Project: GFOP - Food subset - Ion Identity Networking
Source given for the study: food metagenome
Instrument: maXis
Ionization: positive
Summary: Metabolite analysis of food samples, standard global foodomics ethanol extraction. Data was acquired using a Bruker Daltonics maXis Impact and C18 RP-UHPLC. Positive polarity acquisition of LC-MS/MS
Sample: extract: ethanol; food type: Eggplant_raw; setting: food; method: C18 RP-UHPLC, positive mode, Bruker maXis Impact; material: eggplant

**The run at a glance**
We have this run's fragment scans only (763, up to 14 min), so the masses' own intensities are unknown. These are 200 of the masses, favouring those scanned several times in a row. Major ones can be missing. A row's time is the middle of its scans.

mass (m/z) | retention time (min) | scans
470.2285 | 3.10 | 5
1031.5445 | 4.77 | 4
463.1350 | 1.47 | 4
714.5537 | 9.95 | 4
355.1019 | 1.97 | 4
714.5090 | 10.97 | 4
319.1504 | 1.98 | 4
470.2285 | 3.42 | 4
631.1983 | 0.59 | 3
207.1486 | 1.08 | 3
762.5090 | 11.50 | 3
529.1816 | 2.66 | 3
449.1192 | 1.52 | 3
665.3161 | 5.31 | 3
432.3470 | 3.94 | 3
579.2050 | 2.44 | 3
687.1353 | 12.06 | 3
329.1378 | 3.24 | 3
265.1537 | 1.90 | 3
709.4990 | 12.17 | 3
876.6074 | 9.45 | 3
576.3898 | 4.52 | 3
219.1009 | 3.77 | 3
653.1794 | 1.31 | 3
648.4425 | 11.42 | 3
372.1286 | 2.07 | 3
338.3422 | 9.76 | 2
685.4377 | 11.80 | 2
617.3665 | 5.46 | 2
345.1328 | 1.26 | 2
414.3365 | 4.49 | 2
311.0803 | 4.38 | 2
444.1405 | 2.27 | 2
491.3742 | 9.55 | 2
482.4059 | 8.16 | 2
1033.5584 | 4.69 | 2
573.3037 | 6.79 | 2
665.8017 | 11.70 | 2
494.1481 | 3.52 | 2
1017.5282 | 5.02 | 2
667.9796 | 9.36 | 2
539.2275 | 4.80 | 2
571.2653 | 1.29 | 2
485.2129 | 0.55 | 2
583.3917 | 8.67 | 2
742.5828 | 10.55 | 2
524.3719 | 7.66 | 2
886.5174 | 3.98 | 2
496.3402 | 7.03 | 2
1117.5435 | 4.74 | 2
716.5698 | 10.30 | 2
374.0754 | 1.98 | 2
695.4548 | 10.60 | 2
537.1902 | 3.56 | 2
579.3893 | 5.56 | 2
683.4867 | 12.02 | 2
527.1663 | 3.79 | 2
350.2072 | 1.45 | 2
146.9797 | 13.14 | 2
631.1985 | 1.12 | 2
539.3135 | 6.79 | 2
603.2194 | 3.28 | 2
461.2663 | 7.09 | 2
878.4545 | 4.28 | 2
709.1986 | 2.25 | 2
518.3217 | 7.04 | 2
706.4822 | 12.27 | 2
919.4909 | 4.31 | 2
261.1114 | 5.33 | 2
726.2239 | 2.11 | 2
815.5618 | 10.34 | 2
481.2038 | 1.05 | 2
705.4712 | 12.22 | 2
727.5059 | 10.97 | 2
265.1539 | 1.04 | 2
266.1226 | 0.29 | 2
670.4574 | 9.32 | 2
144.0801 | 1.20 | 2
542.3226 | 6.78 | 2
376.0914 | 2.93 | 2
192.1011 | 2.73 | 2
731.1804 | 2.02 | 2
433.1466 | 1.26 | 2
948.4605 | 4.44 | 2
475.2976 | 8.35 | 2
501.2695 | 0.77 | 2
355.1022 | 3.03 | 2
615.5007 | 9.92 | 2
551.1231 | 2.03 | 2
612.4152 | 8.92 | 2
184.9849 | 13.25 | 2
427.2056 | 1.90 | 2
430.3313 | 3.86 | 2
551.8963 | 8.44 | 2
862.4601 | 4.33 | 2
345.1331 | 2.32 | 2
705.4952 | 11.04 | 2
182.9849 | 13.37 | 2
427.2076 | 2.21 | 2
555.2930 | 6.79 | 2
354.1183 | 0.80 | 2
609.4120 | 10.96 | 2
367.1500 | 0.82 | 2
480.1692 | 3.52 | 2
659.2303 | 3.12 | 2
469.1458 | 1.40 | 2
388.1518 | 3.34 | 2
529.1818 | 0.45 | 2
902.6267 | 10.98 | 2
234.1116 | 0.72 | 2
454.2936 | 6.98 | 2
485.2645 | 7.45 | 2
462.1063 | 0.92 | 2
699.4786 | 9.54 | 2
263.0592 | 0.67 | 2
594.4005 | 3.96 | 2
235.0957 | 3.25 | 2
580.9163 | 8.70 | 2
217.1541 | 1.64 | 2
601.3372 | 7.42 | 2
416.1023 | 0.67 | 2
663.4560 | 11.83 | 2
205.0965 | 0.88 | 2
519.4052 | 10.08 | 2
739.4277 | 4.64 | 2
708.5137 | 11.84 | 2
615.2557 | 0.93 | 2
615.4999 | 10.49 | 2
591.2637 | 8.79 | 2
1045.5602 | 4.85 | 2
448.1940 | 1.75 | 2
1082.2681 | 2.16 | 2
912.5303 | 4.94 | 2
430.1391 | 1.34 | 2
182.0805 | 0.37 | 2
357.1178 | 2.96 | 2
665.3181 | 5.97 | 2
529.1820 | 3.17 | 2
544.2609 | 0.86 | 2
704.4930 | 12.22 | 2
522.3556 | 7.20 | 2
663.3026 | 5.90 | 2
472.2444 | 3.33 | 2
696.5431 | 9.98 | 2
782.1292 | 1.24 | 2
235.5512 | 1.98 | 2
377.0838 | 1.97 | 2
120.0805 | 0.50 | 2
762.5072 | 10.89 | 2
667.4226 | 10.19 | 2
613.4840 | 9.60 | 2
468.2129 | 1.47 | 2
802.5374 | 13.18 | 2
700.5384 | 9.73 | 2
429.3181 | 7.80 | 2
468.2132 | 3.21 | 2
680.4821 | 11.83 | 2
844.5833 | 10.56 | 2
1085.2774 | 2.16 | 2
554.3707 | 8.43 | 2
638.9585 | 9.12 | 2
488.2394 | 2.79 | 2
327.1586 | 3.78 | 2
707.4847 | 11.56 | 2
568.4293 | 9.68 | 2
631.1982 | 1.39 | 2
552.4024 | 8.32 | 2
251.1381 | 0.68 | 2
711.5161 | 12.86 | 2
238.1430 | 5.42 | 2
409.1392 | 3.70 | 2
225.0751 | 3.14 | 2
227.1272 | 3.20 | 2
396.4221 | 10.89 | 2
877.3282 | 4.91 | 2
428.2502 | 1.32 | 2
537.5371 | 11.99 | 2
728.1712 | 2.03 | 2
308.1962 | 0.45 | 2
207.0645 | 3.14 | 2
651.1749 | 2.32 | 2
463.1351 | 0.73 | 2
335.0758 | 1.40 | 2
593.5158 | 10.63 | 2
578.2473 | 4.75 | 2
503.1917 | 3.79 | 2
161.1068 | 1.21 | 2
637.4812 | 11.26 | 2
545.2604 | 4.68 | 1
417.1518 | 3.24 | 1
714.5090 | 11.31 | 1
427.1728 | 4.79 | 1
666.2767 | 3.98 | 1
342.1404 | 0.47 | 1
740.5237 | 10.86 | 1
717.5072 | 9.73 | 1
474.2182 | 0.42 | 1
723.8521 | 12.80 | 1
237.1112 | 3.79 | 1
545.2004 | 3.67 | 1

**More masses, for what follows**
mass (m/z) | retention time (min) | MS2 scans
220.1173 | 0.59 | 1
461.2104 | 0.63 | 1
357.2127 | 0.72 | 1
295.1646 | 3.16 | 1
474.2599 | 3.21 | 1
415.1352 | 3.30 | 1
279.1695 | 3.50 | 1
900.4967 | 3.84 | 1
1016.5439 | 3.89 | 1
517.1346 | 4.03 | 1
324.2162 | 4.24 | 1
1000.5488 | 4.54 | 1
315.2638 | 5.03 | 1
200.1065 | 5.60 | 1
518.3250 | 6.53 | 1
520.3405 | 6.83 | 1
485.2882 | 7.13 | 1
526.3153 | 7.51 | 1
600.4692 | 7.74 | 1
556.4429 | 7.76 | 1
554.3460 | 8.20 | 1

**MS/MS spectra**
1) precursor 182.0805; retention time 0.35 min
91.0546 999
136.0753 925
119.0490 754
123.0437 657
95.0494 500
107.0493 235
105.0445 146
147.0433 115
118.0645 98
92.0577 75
[M+H]+, C9H11NO3, NC(Cc1ccc(O)cc1)C(=O)O, Tyrosine [level 2].
Assigned peaks:
91.0546 = C7H7+ benzyl/tropylium
95.0494 = C6H7O+ from *c1ccc(O)cc1
107.0493 = C7H7O+ hydroxybenzyl
118.0645 = C8H8N+ (CH2O2 + H2O lost)
119.0490 = C8H7O+ (CH5NO2 lost)
123.0437 = C7H7O2+ (C2H5NO lost)
136.0753 = C8H10NO+ tyrosine immonium
147.0433 = C9H7O2+ (H2O + NH3 lost)

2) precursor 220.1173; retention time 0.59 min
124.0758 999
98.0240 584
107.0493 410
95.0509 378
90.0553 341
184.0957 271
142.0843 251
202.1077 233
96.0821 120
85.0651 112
[M+H]+ of C9H17NO5. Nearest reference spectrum pantothenic acid, O=C(O)CCNC(=O)C(O)C(C)(C)CO; the fit is partial, so an isomer is as likely.
Assigned peaks:
85.0651 = C5H9O+
90.0553 = C3H8NO2+
95.0509 = C6H7O+
96.0821 = C6H10N+
98.0240 = C4H4NO2+
124.0758 = C7H10NO+
142.0843 = C7H12NO2+ (C2H6O3 lost)
184.0957 = C9H14NO3+ (2 H2O lost)
202.1077 = C9H16NO4+ (H2O lost)

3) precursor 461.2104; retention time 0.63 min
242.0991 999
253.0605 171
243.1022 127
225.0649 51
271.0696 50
Comes out with scan 2, and the two masses fit one molecule, C9H17NO5, as [M+H]+ there and [2M+Na]+ here. [2M+Na]+ of C9H17NO5, probably pantothenic acid, CC(C)(CO)C(O)C(=O)NCCC(=O)O. This ion alone may not settle the call. (p = 0.88)

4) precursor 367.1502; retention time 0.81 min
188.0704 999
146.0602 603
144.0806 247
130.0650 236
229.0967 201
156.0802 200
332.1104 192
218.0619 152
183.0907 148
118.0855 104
C17H22N2O7, [M+H]+: 1-beta-D-Glucopyranosyl-L-tryptophan or an isomer (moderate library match). NC(Cc1cn(C2OC(CO)C(O)C(O)C2O)c2ccccc12)C(=O)O.
Assigned peaks:
130.0650 = C9H8N+
144.0806 = C10H10N+
146.0602 = C9H8NO+
156.0802 = C11H10N+
183.0907 = C12H11N2+
188.0704 = C11H10NO2+
218.0619 = C15H8NO+
229.0967 = C13H13N2O2+
332.1104 = C17H18NO6+ (H2O + NH3 lost)

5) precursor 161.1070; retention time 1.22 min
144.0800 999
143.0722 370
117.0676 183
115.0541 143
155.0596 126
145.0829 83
[M+H]+ of C10H12N2, probably Tryptamine, NCCc1c[nH]c2ccccc12. (p = 0.83).
Assigned peaks:
115.0541 = C9H7+ (CH6N2 lost)
144.0800 = C10H10N+ (NH3 lost)
Possible structures for C10H12N2 [M+H]+ (probability):
Tryptamine, NCCc1c[nH]c2ccccc12 0.83
other 0.17

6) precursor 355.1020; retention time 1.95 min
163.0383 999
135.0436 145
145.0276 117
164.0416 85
Chlorogenic Acid, C16H18O9, [M+H]+, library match (level 2). SMILES O=C(C=Cc1ccc(O)c(O)c1)OC1CC(O)(C(=O)O)CC(O)C1O Ambiguous: Cryptochlorogenic acid (O=C(C=Cc1ccc(O)c(O)c1)OC1C(O)CC(O)(C(=O)O)CC1O) fits too.
Assigned peaks:
135.0436 = C8H7O2+
145.0276 = C9H5O2+
163.0383 = C9H7O3+

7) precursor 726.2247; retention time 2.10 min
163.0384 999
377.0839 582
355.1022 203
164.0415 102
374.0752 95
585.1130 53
[2M+NH4]+ of C16H18O9, probably Chlorogenic Acid, O=C(C=Cc1ccc(O)c(O)c1)OC1CC(O)(C(=O)O)CC(O)C1O. This ion alone may not settle the call. (p = 0.73).
Assigned peaks:
163.0384 = C9H7O3+ caffeoyl acylium
355.1022 = C16H19O9+
374.0752 = C14H16NO11+
585.1130 = C24H25O17+

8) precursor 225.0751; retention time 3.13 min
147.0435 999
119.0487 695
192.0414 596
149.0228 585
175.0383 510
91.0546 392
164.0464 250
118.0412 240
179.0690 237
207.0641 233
Sinapic acid, C11H12O5, [M+H]+, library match (level 2). SMILES c1(OC)cc(C=CC(=O)O)cc(OC)c1O.
Assigned peaks:
91.0546 = C7H7+ benzyl/tropylium
119.0487 = C8H7O+
147.0435 = C9H7O2+ coumaroyl acylium
149.0228 = C8H5O3+ (C3H8O2 lost)
175.0383 = C10H7O3+
179.0690 = C10H11O3+ (CH2O2 lost)
207.0641 = C11H11O4+ (H2O lost)

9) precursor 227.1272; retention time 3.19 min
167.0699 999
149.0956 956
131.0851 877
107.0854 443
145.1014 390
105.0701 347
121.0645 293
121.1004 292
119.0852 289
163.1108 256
C12H18O4, [M+H]+: 12-hydroxyjasmonic acid or an isomer (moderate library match). O=C(O)CC1CCC(=O)C1CC=CCCO.
Assigned peaks:
105.0701 = C8H9+
107.0854 = C8H11+
119.0852 = C9H11+
121.0645 = C8H9O+
121.1004 = C9H13+
131.0851 = C10H11+
145.1014 = C11H13+
149.0956 = C10H13O+ (C2H6O3 lost)
163.1108 = C11H15O+ (CH2O2 + H2O lost)
167.0699 = C9H11O3+ (C3H8O lost)

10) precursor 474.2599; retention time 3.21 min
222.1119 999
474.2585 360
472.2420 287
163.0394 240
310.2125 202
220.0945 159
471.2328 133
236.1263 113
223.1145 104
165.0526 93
Tentatively Di-dihydrocaffeoyl spermidine, O=C(CCc1ccc(O)c(O)c1)NCCCCNCCCNC(=O)CCc1ccc(O)c(O)c1 (C25H35N3O6, [M+H]+). (p = 0.64). Likely class: Phenols.
Assigned peaks:
163.0394 = C9H7O3+
222.1119 = C12H16NO3+
474.2585 = C25H36N3O6+ precursor
Possible structures for C25H35N3O6 [M+H]+ (probability):
Di-dihydrocaffeoyl spermidine, O=C(CCc1ccc(O)c(O)c1)NCCCCNCCCNC(=O)CCc1ccc(O)c(O)c1 0.64
NCCCCN(CCCNC(=O)CCc1ccc(O)c(O)c1)C(=O)CCc1ccc(O)c(O)c1 0.17
NCCCN(CCCCNC(=O)CCc1ccc(O)c(O)c1)C(=O)CCc1ccc(O)c(O)c1 0.10
NCCCNCCCCN(C(=O)CCc1ccc(O)c(O)c1)C(=O)CCc1ccc(O)c(O)c1 0.07
other 0.02

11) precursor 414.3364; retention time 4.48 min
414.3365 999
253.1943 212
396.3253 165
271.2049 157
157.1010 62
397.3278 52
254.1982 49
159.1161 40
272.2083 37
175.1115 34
Putatively Solasodine (C27H43NO2, [M+H]+): CC1CCC2(NC1)OC1CC3C4CC=C5CC(O)CCC5(C)C4CCC3(C)C1C2C.
Assigned peaks:
157.1010 = C12H13+
159.1161 = C12H15+
175.1115 = C12H15O+
253.1943 = C19H25+
271.2049 = C19H27O+
396.3253 = C27H42NO+ (H2O lost)
414.3365 = C27H44NO2+ precursor

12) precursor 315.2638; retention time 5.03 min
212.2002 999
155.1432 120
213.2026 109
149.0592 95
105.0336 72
Tentatively 2-[3-(decanoylamino)propyl-dimethylazaniumyl]acetate, CCCCCCCCCC(=O)NCCC[N+](C)(C)CC(=O)[O-] (C17H34N2O3, [M+H]+). (p = 0.53).
Assigned peaks:
105.0336 = C7H5O+
149.0592 = C9H9O2+
155.1432 = C10H19O+
212.2002 = C13H26NO+
Possible structures for C17H34N2O3 [M+H]+ (probability):
2-[3-(decanoylamino)propyl-dimethylazaniumyl]acetate, CCCCCCCCCC(=O)NCCC[N+](C)(C)CC(=O)[O-] 0.53
other 0.47

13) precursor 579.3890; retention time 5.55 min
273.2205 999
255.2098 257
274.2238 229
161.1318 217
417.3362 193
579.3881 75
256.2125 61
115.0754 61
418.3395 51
[M+H]+ of C33H54O8; probably Timosaponin a1, CC1CCC2(OC1)OC1CC3C4CCC5CC(OC6OC(CO)C(O)C(O)C6O)CCC5(C)C4CCC3(C)C1C2C or a near isomer. (p = 0.72).
Assigned peaks:
115.0754 = C6H11O2+
161.1318 = C12H17+
255.2098 = C19H27+
273.2205 = C19H29O+
417.3362 = C27H45O3+
579.3881 = C33H55O8+ precursor
Possible structures (probability):
Timosaponin a1, CC1CCC2(OC1)OC1CC3C4CCC5CC(OC6OC(CO)C(O)C(O)C6O)CCC5(C)C4CCC3(C)C1C2C as [M+H]+ 0.20
Asparagoside B, CC(CCC1(O)OC2CC3C4CCC5CC(O)CCC5(C)C4CCC3(C)C2C1C)COC1OC(CO)C(O)C(O)C1O as [M+H-H2O]+ 0.07
other 0.73

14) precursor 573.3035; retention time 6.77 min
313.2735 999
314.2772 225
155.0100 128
Probably LPI 16:0, C25H49O12P, as [M+H]+. (p = 0.90).
Assigned peaks:
155.0100 = C3H8O5P+
313.2735 = C19H37O3+

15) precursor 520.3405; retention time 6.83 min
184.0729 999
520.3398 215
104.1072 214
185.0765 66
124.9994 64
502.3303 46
Fragments are those of a lysophosphatidylcholine. Mass fits LPC 18:2, C26H50NO7P, as [M+H]+.
Assigned peaks:
104.1072 = C5H14NO+
124.9994 = C2H6O4P+
184.0729 = C5H15NO4P+
502.3303 = C26H49NO6P+ (H2O lost)
520.3398 = C26H51NO7P+ precursor

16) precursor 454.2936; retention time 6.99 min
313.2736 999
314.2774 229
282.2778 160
lysophosphatidylethanolamine; LPE 16:0; C21H44NO7P; [M+H]+. The spectrum gives chain length, not branching or attachment site.
Assigned peaks:
282.2778 = C18H36NO+
313.2736 = C19H37O3+

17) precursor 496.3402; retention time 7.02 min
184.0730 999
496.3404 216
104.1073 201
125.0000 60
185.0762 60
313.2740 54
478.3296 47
Level 3: LPC 16:0 | C24H50NO7P | [M+H]+.
Assigned peaks:
104.1073 = C5H14NO+
125.0000 = C2H6O4P+
184.0730 = C5H15NO4P+
313.2740 = C19H37O3+
478.3296 = C24H49NO6P+ (H2O lost)
496.3404 = C24H51NO7P+ precursor

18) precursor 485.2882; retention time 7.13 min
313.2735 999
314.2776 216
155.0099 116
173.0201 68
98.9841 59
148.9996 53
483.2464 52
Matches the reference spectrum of LPG 16:0: C22H45O9P, ion [M+H]+.
Assigned peaks:
155.0099 = C3H8O5P+
173.0201 = C3H10O6P+
313.2735 = C19H37O3+

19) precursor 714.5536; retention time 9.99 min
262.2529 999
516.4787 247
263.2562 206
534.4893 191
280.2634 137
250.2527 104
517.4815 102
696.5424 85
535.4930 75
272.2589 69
A weak lead: HexCer 34:2;O3, C40H75NO9, [M+H]+. (p = 0.53).
Assigned peaks:
250.2527 = C17H32N+
262.2529 = C18H32N+
272.2589 = C16H34NO2+
280.2634 = C18H34NO+
516.4787 = C34H62NO2+
534.4893 = C34H64NO3+
696.5424 = C40H74NO8+ (H2O lost)

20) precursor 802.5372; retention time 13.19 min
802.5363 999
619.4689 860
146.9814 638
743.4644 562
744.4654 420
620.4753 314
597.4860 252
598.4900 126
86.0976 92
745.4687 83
[M+Na]+ of PC 36:5, C44H78NO8P. (p = 0.98).
Assigned peaks:
86.0976 = C5H12N+
146.9814 = C2H5NaO4P+
743.4644 = C41H69NaO8P+ (C3H9N lost)
802.5363 = C44H78NNaO8P+ precursor

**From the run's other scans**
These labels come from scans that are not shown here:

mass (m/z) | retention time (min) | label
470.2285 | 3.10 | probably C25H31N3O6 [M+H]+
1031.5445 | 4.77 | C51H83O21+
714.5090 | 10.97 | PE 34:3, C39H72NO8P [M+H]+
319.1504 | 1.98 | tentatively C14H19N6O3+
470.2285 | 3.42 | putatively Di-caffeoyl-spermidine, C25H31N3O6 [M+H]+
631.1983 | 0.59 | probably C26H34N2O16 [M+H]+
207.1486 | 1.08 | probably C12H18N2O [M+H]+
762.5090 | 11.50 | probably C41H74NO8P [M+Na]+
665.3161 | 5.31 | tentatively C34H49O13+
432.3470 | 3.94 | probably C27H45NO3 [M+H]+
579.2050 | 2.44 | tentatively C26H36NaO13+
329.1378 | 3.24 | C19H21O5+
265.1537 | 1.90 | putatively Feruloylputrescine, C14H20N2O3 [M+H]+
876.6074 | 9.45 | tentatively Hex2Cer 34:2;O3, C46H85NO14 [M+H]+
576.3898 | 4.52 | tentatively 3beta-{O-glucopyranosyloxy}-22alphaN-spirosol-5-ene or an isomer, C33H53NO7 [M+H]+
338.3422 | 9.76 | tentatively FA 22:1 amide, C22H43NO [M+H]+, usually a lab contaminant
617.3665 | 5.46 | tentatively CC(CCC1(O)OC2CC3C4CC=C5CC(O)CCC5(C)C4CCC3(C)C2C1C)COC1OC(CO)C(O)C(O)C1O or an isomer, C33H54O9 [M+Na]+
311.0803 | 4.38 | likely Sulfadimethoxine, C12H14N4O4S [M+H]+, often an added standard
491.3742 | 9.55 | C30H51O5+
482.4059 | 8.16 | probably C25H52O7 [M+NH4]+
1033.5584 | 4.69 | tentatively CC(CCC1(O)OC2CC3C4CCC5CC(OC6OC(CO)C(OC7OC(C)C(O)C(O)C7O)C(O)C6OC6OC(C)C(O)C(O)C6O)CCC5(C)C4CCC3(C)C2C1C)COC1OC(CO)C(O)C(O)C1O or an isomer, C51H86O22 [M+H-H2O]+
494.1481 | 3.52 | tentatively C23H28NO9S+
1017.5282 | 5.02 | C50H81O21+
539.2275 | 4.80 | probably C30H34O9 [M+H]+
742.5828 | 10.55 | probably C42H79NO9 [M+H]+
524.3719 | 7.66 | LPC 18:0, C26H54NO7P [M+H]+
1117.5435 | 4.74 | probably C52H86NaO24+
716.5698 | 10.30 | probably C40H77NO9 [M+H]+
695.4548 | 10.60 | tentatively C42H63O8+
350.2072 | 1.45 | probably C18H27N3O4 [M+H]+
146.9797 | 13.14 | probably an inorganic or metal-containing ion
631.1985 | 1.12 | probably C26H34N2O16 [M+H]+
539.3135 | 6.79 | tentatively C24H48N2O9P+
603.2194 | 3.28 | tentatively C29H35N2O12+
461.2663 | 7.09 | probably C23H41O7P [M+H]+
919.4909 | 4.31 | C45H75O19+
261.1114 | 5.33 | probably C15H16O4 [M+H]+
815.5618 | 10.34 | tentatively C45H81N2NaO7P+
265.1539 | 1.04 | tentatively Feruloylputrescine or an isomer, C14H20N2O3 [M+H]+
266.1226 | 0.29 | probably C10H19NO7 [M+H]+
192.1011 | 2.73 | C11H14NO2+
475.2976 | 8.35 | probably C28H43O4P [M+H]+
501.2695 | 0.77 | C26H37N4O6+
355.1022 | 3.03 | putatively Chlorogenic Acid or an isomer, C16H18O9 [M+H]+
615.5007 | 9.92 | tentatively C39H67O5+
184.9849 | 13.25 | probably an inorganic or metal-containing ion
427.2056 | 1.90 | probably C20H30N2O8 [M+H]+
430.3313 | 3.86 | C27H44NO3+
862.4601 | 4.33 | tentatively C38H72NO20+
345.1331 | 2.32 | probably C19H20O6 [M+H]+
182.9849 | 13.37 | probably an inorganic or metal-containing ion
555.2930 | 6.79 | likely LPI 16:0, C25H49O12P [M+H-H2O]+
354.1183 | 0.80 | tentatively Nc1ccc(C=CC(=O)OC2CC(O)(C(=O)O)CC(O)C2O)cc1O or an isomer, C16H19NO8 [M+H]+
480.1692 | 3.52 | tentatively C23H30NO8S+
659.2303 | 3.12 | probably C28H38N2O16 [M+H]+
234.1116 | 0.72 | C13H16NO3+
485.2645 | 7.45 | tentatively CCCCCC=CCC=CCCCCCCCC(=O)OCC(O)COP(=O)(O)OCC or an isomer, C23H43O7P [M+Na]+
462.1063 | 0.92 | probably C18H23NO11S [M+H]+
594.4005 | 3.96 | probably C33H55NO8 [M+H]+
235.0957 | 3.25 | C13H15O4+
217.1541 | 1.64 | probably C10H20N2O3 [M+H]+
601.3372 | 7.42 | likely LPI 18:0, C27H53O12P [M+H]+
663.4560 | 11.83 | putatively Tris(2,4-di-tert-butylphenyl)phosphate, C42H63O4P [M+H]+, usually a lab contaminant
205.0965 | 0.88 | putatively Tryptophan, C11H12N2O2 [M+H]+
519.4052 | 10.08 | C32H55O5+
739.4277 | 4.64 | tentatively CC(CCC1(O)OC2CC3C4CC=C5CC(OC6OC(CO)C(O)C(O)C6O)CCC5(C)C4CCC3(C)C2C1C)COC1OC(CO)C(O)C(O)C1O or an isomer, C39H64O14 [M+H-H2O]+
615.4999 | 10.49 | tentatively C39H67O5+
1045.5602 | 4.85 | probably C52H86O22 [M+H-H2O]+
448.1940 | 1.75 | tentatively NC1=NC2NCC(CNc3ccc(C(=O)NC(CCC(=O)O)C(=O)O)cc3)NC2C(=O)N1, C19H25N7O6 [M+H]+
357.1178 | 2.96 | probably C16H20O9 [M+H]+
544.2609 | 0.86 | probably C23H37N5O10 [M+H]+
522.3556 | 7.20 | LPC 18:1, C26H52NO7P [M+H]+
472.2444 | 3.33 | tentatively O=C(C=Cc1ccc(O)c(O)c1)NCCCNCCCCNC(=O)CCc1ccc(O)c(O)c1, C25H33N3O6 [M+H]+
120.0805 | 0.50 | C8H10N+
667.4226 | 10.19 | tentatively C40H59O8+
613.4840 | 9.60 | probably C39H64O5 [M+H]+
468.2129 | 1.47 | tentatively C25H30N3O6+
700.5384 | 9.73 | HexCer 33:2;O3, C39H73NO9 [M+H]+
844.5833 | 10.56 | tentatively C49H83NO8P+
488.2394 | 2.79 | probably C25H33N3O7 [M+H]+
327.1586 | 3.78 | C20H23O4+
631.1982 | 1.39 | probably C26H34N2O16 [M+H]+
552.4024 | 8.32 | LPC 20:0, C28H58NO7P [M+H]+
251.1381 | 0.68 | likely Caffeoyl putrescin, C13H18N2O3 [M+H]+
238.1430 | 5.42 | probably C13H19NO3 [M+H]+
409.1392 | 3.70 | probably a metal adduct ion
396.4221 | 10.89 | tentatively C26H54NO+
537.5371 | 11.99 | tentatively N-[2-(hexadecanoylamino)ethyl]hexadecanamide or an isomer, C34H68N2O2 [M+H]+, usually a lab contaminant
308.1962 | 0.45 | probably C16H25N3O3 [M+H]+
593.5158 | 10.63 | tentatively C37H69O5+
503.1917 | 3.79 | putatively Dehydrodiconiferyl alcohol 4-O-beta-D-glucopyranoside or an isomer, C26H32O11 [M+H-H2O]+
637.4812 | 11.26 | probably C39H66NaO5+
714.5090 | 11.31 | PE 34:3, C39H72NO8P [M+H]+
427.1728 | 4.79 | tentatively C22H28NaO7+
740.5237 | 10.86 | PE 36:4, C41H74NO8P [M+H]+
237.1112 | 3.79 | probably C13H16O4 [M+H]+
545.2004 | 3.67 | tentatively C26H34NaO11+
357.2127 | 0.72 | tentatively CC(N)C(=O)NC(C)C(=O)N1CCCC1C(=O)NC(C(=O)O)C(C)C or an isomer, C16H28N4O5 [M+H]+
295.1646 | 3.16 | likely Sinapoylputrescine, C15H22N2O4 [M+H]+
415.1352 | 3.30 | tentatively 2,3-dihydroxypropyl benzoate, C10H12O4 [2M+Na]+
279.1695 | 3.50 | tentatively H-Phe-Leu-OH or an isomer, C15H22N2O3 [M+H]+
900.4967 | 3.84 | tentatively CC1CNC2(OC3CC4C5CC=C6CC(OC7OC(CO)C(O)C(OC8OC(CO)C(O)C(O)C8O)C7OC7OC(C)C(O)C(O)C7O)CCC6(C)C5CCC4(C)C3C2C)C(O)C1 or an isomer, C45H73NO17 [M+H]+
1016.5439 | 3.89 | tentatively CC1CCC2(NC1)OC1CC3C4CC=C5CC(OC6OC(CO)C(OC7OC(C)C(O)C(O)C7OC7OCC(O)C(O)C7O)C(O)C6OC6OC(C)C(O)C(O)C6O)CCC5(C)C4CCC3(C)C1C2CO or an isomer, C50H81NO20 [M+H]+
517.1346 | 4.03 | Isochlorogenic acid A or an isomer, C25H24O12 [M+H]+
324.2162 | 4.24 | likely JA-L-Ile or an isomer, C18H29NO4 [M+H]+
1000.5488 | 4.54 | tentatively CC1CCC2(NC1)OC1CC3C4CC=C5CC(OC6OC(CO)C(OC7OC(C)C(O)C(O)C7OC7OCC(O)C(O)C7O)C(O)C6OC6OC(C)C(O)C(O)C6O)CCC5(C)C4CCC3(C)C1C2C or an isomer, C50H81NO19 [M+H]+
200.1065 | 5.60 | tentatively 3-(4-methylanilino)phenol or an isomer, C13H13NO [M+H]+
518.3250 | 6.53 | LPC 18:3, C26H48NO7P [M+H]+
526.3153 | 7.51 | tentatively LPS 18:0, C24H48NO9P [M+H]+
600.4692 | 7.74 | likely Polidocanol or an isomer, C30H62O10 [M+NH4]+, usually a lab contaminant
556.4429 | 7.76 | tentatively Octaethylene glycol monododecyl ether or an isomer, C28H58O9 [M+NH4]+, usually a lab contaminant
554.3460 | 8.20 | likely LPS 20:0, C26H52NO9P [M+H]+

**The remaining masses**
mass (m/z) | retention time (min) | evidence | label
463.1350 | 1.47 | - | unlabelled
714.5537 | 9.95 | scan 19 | tentatively HexCer 34:2;O3, C40H75NO9 [M+H]+
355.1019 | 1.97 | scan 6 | putatively Chlorogenic Acid or an isomer, C16H18O9 [M+H]+
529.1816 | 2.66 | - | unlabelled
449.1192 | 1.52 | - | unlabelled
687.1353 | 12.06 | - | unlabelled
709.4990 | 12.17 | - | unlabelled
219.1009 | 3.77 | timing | probably [M+H-H2O]+ of the molecule that gives 237.1112 (C13H16O4)
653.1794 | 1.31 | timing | probably [M+Na]+ of the molecule that gives 631.1982 (C26H34N2O16)
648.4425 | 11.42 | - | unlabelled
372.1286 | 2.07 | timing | probably [M+NH4]+ of the molecule that gives 726.2239 (likely Chlorogenic Acid)
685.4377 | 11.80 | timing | probably [M+Na]+ of the molecule that gives 663.4560 (putatively Tris(2,4-di-tert-butylphenyl)phosphate), usually a lab contaminant
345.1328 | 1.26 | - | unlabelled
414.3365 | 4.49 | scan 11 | putatively Solasodine, C27H43NO2 [M+H]+
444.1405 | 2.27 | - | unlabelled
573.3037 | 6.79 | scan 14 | likely LPI 16:0, C25H49O12P [M+H]+
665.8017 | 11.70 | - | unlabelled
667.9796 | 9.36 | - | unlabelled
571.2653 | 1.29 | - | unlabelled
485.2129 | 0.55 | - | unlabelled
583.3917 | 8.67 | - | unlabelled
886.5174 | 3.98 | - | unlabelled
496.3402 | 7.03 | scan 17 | LPC 16:0, C24H50NO7P [M+H]+
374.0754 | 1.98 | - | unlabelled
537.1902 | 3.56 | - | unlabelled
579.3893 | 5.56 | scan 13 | likely Timosaponin a1 or an isomer, C33H54O8 [M+H]+
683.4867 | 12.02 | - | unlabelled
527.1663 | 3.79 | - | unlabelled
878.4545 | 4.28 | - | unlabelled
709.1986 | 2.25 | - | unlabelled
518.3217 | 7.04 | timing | probably [M+Na]+ of the molecule that gives 496.3402 (LPC 16:0)
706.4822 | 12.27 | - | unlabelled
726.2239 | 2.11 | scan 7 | likely Chlorogenic Acid, C16H18O9 [2M+NH4]+
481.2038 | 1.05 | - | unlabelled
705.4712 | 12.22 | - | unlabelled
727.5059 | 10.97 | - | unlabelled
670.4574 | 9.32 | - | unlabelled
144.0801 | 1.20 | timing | probably [M+H-NH3]+ of the molecule that gives 161.1068 (likely Tryptamine)
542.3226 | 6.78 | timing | probably [M+Na]+ of the molecule that gives 520.3405 (LPC 18:2)
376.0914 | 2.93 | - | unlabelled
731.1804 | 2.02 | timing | probably [2M+Na]+ of the molecule that gives 355.1019 (putatively Chlorogenic Acid or an isomer)
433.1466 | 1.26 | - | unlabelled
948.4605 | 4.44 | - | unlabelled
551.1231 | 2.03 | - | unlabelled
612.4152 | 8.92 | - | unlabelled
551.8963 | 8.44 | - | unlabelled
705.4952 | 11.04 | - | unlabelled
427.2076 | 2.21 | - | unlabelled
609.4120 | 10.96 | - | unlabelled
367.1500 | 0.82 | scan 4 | tentatively 1-beta-D-Glucopyranosyl-L-tryptophan or an isomer, C17H22N2O7 [M+H]+
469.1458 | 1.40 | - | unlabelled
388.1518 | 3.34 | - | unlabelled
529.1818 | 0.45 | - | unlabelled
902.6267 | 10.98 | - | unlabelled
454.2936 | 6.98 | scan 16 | LPE 16:0, C21H44NO7P [M+H]+
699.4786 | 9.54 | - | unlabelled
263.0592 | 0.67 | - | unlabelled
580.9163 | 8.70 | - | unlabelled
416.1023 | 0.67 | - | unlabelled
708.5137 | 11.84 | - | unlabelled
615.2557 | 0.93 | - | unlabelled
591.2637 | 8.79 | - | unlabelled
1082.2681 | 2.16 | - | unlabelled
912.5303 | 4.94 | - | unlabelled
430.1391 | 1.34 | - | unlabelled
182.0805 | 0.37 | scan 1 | putatively Tyrosine, C9H11NO3 [M+H]+
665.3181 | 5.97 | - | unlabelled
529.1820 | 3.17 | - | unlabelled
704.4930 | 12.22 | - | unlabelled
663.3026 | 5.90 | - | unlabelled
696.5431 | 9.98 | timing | probably [M+H-H2O]+ of the molecule that gives 714.5537 (tentatively HexCer 34:2;O3)
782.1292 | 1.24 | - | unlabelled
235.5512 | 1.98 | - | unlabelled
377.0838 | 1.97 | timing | probably [M+Na]+ of the molecule that gives 355.1019 (putatively Chlorogenic Acid or an isomer)
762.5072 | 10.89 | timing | probably [M+Na]+ of the molecule that gives 740.5237 (PE 36:4)
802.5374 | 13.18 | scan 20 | PC 36:5, C44H78NO8P [M+Na]+
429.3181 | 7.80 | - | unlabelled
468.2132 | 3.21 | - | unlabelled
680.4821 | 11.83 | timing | probably [M+NH4]+ of the molecule that gives 663.4560 (putatively Tris(2,4-di-tert-butylphenyl)phosphate), usually a lab contaminant
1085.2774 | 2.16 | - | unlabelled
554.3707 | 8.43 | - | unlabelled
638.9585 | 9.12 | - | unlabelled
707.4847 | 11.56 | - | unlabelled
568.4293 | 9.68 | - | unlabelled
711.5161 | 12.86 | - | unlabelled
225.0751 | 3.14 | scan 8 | putatively Sinapic acid, C11H12O5 [M+H]+
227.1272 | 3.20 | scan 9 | tentatively 12-hydroxyjasmonic acid or an isomer, C12H18O4 [M+H]+
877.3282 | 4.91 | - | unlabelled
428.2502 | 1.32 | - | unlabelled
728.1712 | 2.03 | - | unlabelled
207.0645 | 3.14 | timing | probably [M+H-H2O]+ of the molecule that gives 225.0751 (putatively Sinapic acid)
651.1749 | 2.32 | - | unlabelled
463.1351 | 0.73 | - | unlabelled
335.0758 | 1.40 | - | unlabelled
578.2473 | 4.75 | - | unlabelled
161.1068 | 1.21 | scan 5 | likely Tryptamine, C10H12N2 [M+H]+
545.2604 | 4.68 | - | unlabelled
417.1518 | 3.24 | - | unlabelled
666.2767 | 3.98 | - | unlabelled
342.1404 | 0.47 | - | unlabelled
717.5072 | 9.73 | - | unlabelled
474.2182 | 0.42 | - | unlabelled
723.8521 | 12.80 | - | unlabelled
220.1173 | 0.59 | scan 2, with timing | probably [M+H]+ of the molecule that gives 461.2104 (likely pantothenic acid)
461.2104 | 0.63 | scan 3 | likely pantothenic acid, C9H17NO5 [2M+Na]+
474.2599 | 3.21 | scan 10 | tentatively Di-dihydrocaffeoyl spermidine, C25H35N3O6 [M+H]+
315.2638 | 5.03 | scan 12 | tentatively 2-[3-(decanoylamino)propyl-dimethylazaniumyl]acetate, C17H34N2O3 [M+H]+, usually a lab contaminant
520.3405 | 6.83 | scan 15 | LPC 18:2, C26H50NO7P [M+H]+
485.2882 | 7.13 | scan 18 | putatively LPG 16:0, C22H45O9P [M+H]+

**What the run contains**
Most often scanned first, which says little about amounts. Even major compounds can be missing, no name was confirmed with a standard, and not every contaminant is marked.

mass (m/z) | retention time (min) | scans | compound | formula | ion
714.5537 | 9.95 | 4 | tentatively HexCer 34:2;O3 | C40H75NO9 | [M+H]+
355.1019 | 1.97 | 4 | putatively Chlorogenic Acid or an isomer | C16H18O9 | [M+H]+
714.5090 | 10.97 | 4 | PE 34:3 | C39H72NO8P | [M+H]+
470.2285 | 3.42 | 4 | putatively Di-caffeoyl-spermidine | C25H31N3O6 | [M+H]+
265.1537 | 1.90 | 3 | putatively Feruloylputrescine | C14H20N2O3 | [M+H]+
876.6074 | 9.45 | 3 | tentatively Hex2Cer 34:2;O3 | C46H85NO14 | [M+H]+
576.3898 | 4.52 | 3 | tentatively 3beta-{O-glucopyranosyloxy}-22alphaN-spirosol-5-ene or an isomer | C33H53NO7 | [M+H]+
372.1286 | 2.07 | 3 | likely Chlorogenic Acid | C16H18O9 | probably [M+NH4]+
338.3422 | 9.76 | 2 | tentatively FA 22:1 amide, usually a lab contaminant | C22H43NO | [M+H]+
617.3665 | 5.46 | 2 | tentatively CC(CCC1(O)OC2CC3C4CC=C5CC(O)CCC5(C)C4CCC3(C)C2C1C)COC1OC(CO)C(O)C(O)C1O or an isomer | C33H54O9 | [M+Na]+
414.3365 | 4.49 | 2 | putatively Solasodine | C27H43NO2 | [M+H]+
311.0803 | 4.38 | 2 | likely Sulfadimethoxine, often an added standard | C12H14N4O4S | [M+H]+
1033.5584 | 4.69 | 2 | tentatively CC(CCC1(O)OC2CC3C4CCC5CC(OC6OC(CO)C(OC7OC(C)C(O)C(O)C7O)C(O)C6OC6OC(C)C(O)C(O)C6O)CCC5(C)C4CCC3(C)C2C1C)COC1OC(CO)C(O)C(O)C1O or an isomer | C51H86O22 | [M+H-H2O]+
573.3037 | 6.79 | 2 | likely LPI 16:0 | C25H49O12P | [M+H]+
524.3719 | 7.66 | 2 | LPC 18:0 | C26H54NO7P | [M+H]+
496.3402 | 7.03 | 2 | LPC 16:0 | C24H50NO7P | [M+H]+
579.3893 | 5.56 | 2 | likely Timosaponin a1 or an isomer | C33H54O8 | [M+H]+
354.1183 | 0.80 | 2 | tentatively Nc1ccc(C=CC(=O)OC2CC(O)(C(=O)O)CC(O)C2O)cc1O or an isomer | C16H19NO8 | [M+H]+
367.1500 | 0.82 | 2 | tentatively 1-beta-D-Glucopyranosyl-L-tryptophan or an isomer | C17H22N2O7 | [M+H]+
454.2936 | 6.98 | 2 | LPE 16:0 | C21H44NO7P | [M+H]+
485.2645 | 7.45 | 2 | tentatively CCCCCC=CCC=CCCCCCCCC(=O)OCC(O)COP(=O)(O)OCC or an isomer | C23H43O7P | [M+Na]+
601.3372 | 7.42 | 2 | likely LPI 18:0 | C27H53O12P | [M+H]+
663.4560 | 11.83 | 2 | putatively Tris(2,4-di-tert-butylphenyl)phosphate, usually a lab contaminant | C42H63O4P | [M+H]+
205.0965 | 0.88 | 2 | putatively Tryptophan | C11H12N2O2 | [M+H]+
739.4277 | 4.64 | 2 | tentatively CC(CCC1(O)OC2CC3C4CC=C5CC(OC6OC(CO)C(O)C(O)C6O)CCC5(C)C4CCC3(C)C2C1C)COC1OC(CO)C(O)C(O)C1O or an isomer | C39H64O14 | [M+H-H2O]+
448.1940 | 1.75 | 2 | tentatively NC1=NC2NCC(CNc3ccc(C(=O)NC(CCC(=O)O)C(=O)O)cc3)NC2C(=O)N1 | C19H25N7O6 | [M+H]+
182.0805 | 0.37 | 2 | putatively Tyrosine | C9H11NO3 | [M+H]+
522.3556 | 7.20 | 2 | LPC 18:1 | C26H52NO7P | [M+H]+
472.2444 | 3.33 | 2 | tentatively O=C(C=Cc1ccc(O)c(O)c1)NCCCNCCCCNC(=O)CCc1ccc(O)c(O)c1 | C25H33N3O6 | [M+H]+
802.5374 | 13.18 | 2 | PC 36:5 | C44H78NO8P | [M+Na]+
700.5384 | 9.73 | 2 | HexCer 33:2;O3 | C39H73NO9 | [M+H]+
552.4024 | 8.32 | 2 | LPC 20:0 | C28H58NO7P | [M+H]+
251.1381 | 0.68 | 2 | likely Caffeoyl putrescin | C13H18N2O3 | [M+H]+
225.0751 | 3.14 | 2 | putatively Sinapic acid | C11H12O5 | [M+H]+
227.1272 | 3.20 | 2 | tentatively 12-hydroxyjasmonic acid or an isomer | C12H18O4 | [M+H]+
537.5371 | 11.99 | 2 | tentatively N-[2-(hexadecanoylamino)ethyl]hexadecanamide or an isomer, usually a lab contaminant | C34H68N2O2 | [M+H]+
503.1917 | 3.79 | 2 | putatively Dehydrodiconiferyl alcohol 4-O-beta-D-glucopyranoside or an isomer | C26H32O11 | [M+H-H2O]+
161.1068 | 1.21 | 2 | likely Tryptamine | C10H12N2 | [M+H]+
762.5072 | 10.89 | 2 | PE 36:4 | C41H74NO8P | probably [M+Na]+
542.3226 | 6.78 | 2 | LPC 18:2 | C26H50NO7P | probably [M+Na]+
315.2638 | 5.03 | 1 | tentatively 2-[3-(decanoylamino)propyl-dimethylazaniumyl]acetate, usually a lab contaminant | C17H34N2O3 | [M+H]+
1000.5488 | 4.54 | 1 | tentatively CC1CCC2(NC1)OC1CC3C4CC=C5CC(OC6OC(CO)C(OC7OC(C)C(O)C(O)C7OC7OCC(O)C(O)C7O)C(O)C6OC6OC(C)C(O)C(O)C6O)CCC5(C)C4CCC3(C)C1C2C or an isomer | C50H81NO19 | [M+H]+
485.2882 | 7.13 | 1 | putatively LPG 16:0 | C22H45O9P | [M+H]+
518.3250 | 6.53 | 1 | LPC 18:3 | C26H48NO7P | [M+H]+
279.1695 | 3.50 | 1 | tentatively H-Phe-Leu-OH or an isomer | C15H22N2O3 | [M+H]+
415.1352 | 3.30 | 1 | tentatively 2,3-dihydroxypropyl benzoate | C10H12O4 | [2M+Na]+
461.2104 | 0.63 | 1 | likely pantothenic acid | C9H17NO5 | [2M+Na]+
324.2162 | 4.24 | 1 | likely JA-L-Ile or an isomer | C18H29NO4 | [M+H]+
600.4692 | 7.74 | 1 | likely Polidocanol or an isomer, usually a lab contaminant | C30H62O10 | [M+NH4]+
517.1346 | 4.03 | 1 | Isochlorogenic acid A or an isomer | C25H24O12 | [M+H]+
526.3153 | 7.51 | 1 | tentatively LPS 18:0 | C24H48NO9P | [M+H]+
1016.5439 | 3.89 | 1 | tentatively CC1CCC2(NC1)OC1CC3C4CC=C5CC(OC6OC(CO)C(OC7OC(C)C(O)C(O)C7OC7OCC(O)C(O)C7O)C(O)C6OC6OC(C)C(O)C(O)C6O)CCC5(C)C4CCC3(C)C1C2CO or an isomer | C50H81NO20 | [M+H]+
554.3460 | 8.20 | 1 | likely LPS 20:0 | C26H52NO9P | [M+H]+
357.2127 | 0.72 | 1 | tentatively CC(N)C(=O)NC(C)C(=O)N1CCCC1C(=O)NC(C(=O)O)C(C)C or an isomer | C16H28N4O5 | [M+H]+
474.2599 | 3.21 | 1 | tentatively Di-dihydrocaffeoyl spermidine | C25H35N3O6 | [M+H]+
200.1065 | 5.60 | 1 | tentatively 3-(4-methylanilino)phenol or an isomer | C13H13NO | [M+H]+
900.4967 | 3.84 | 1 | tentatively CC1CNC2(OC3CC4C5CC=C6CC(OC7OC(CO)C(O)C(OC8OC(CO)C(O)C(O)C8O)C7OC7OC(C)C(O)C(O)C7O)CCC6(C)C5CCC4(C)C3C2C)C(O)C1 or an isomer | C45H73NO17 | [M+H]+
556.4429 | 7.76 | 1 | tentatively Octaethylene glycol monododecyl ether or an isomer, usually a lab contaminant | C28H58O9 | [M+NH4]+
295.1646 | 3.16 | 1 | likely Sinapoylputrescine | C15H22N2O4 | [M+H]+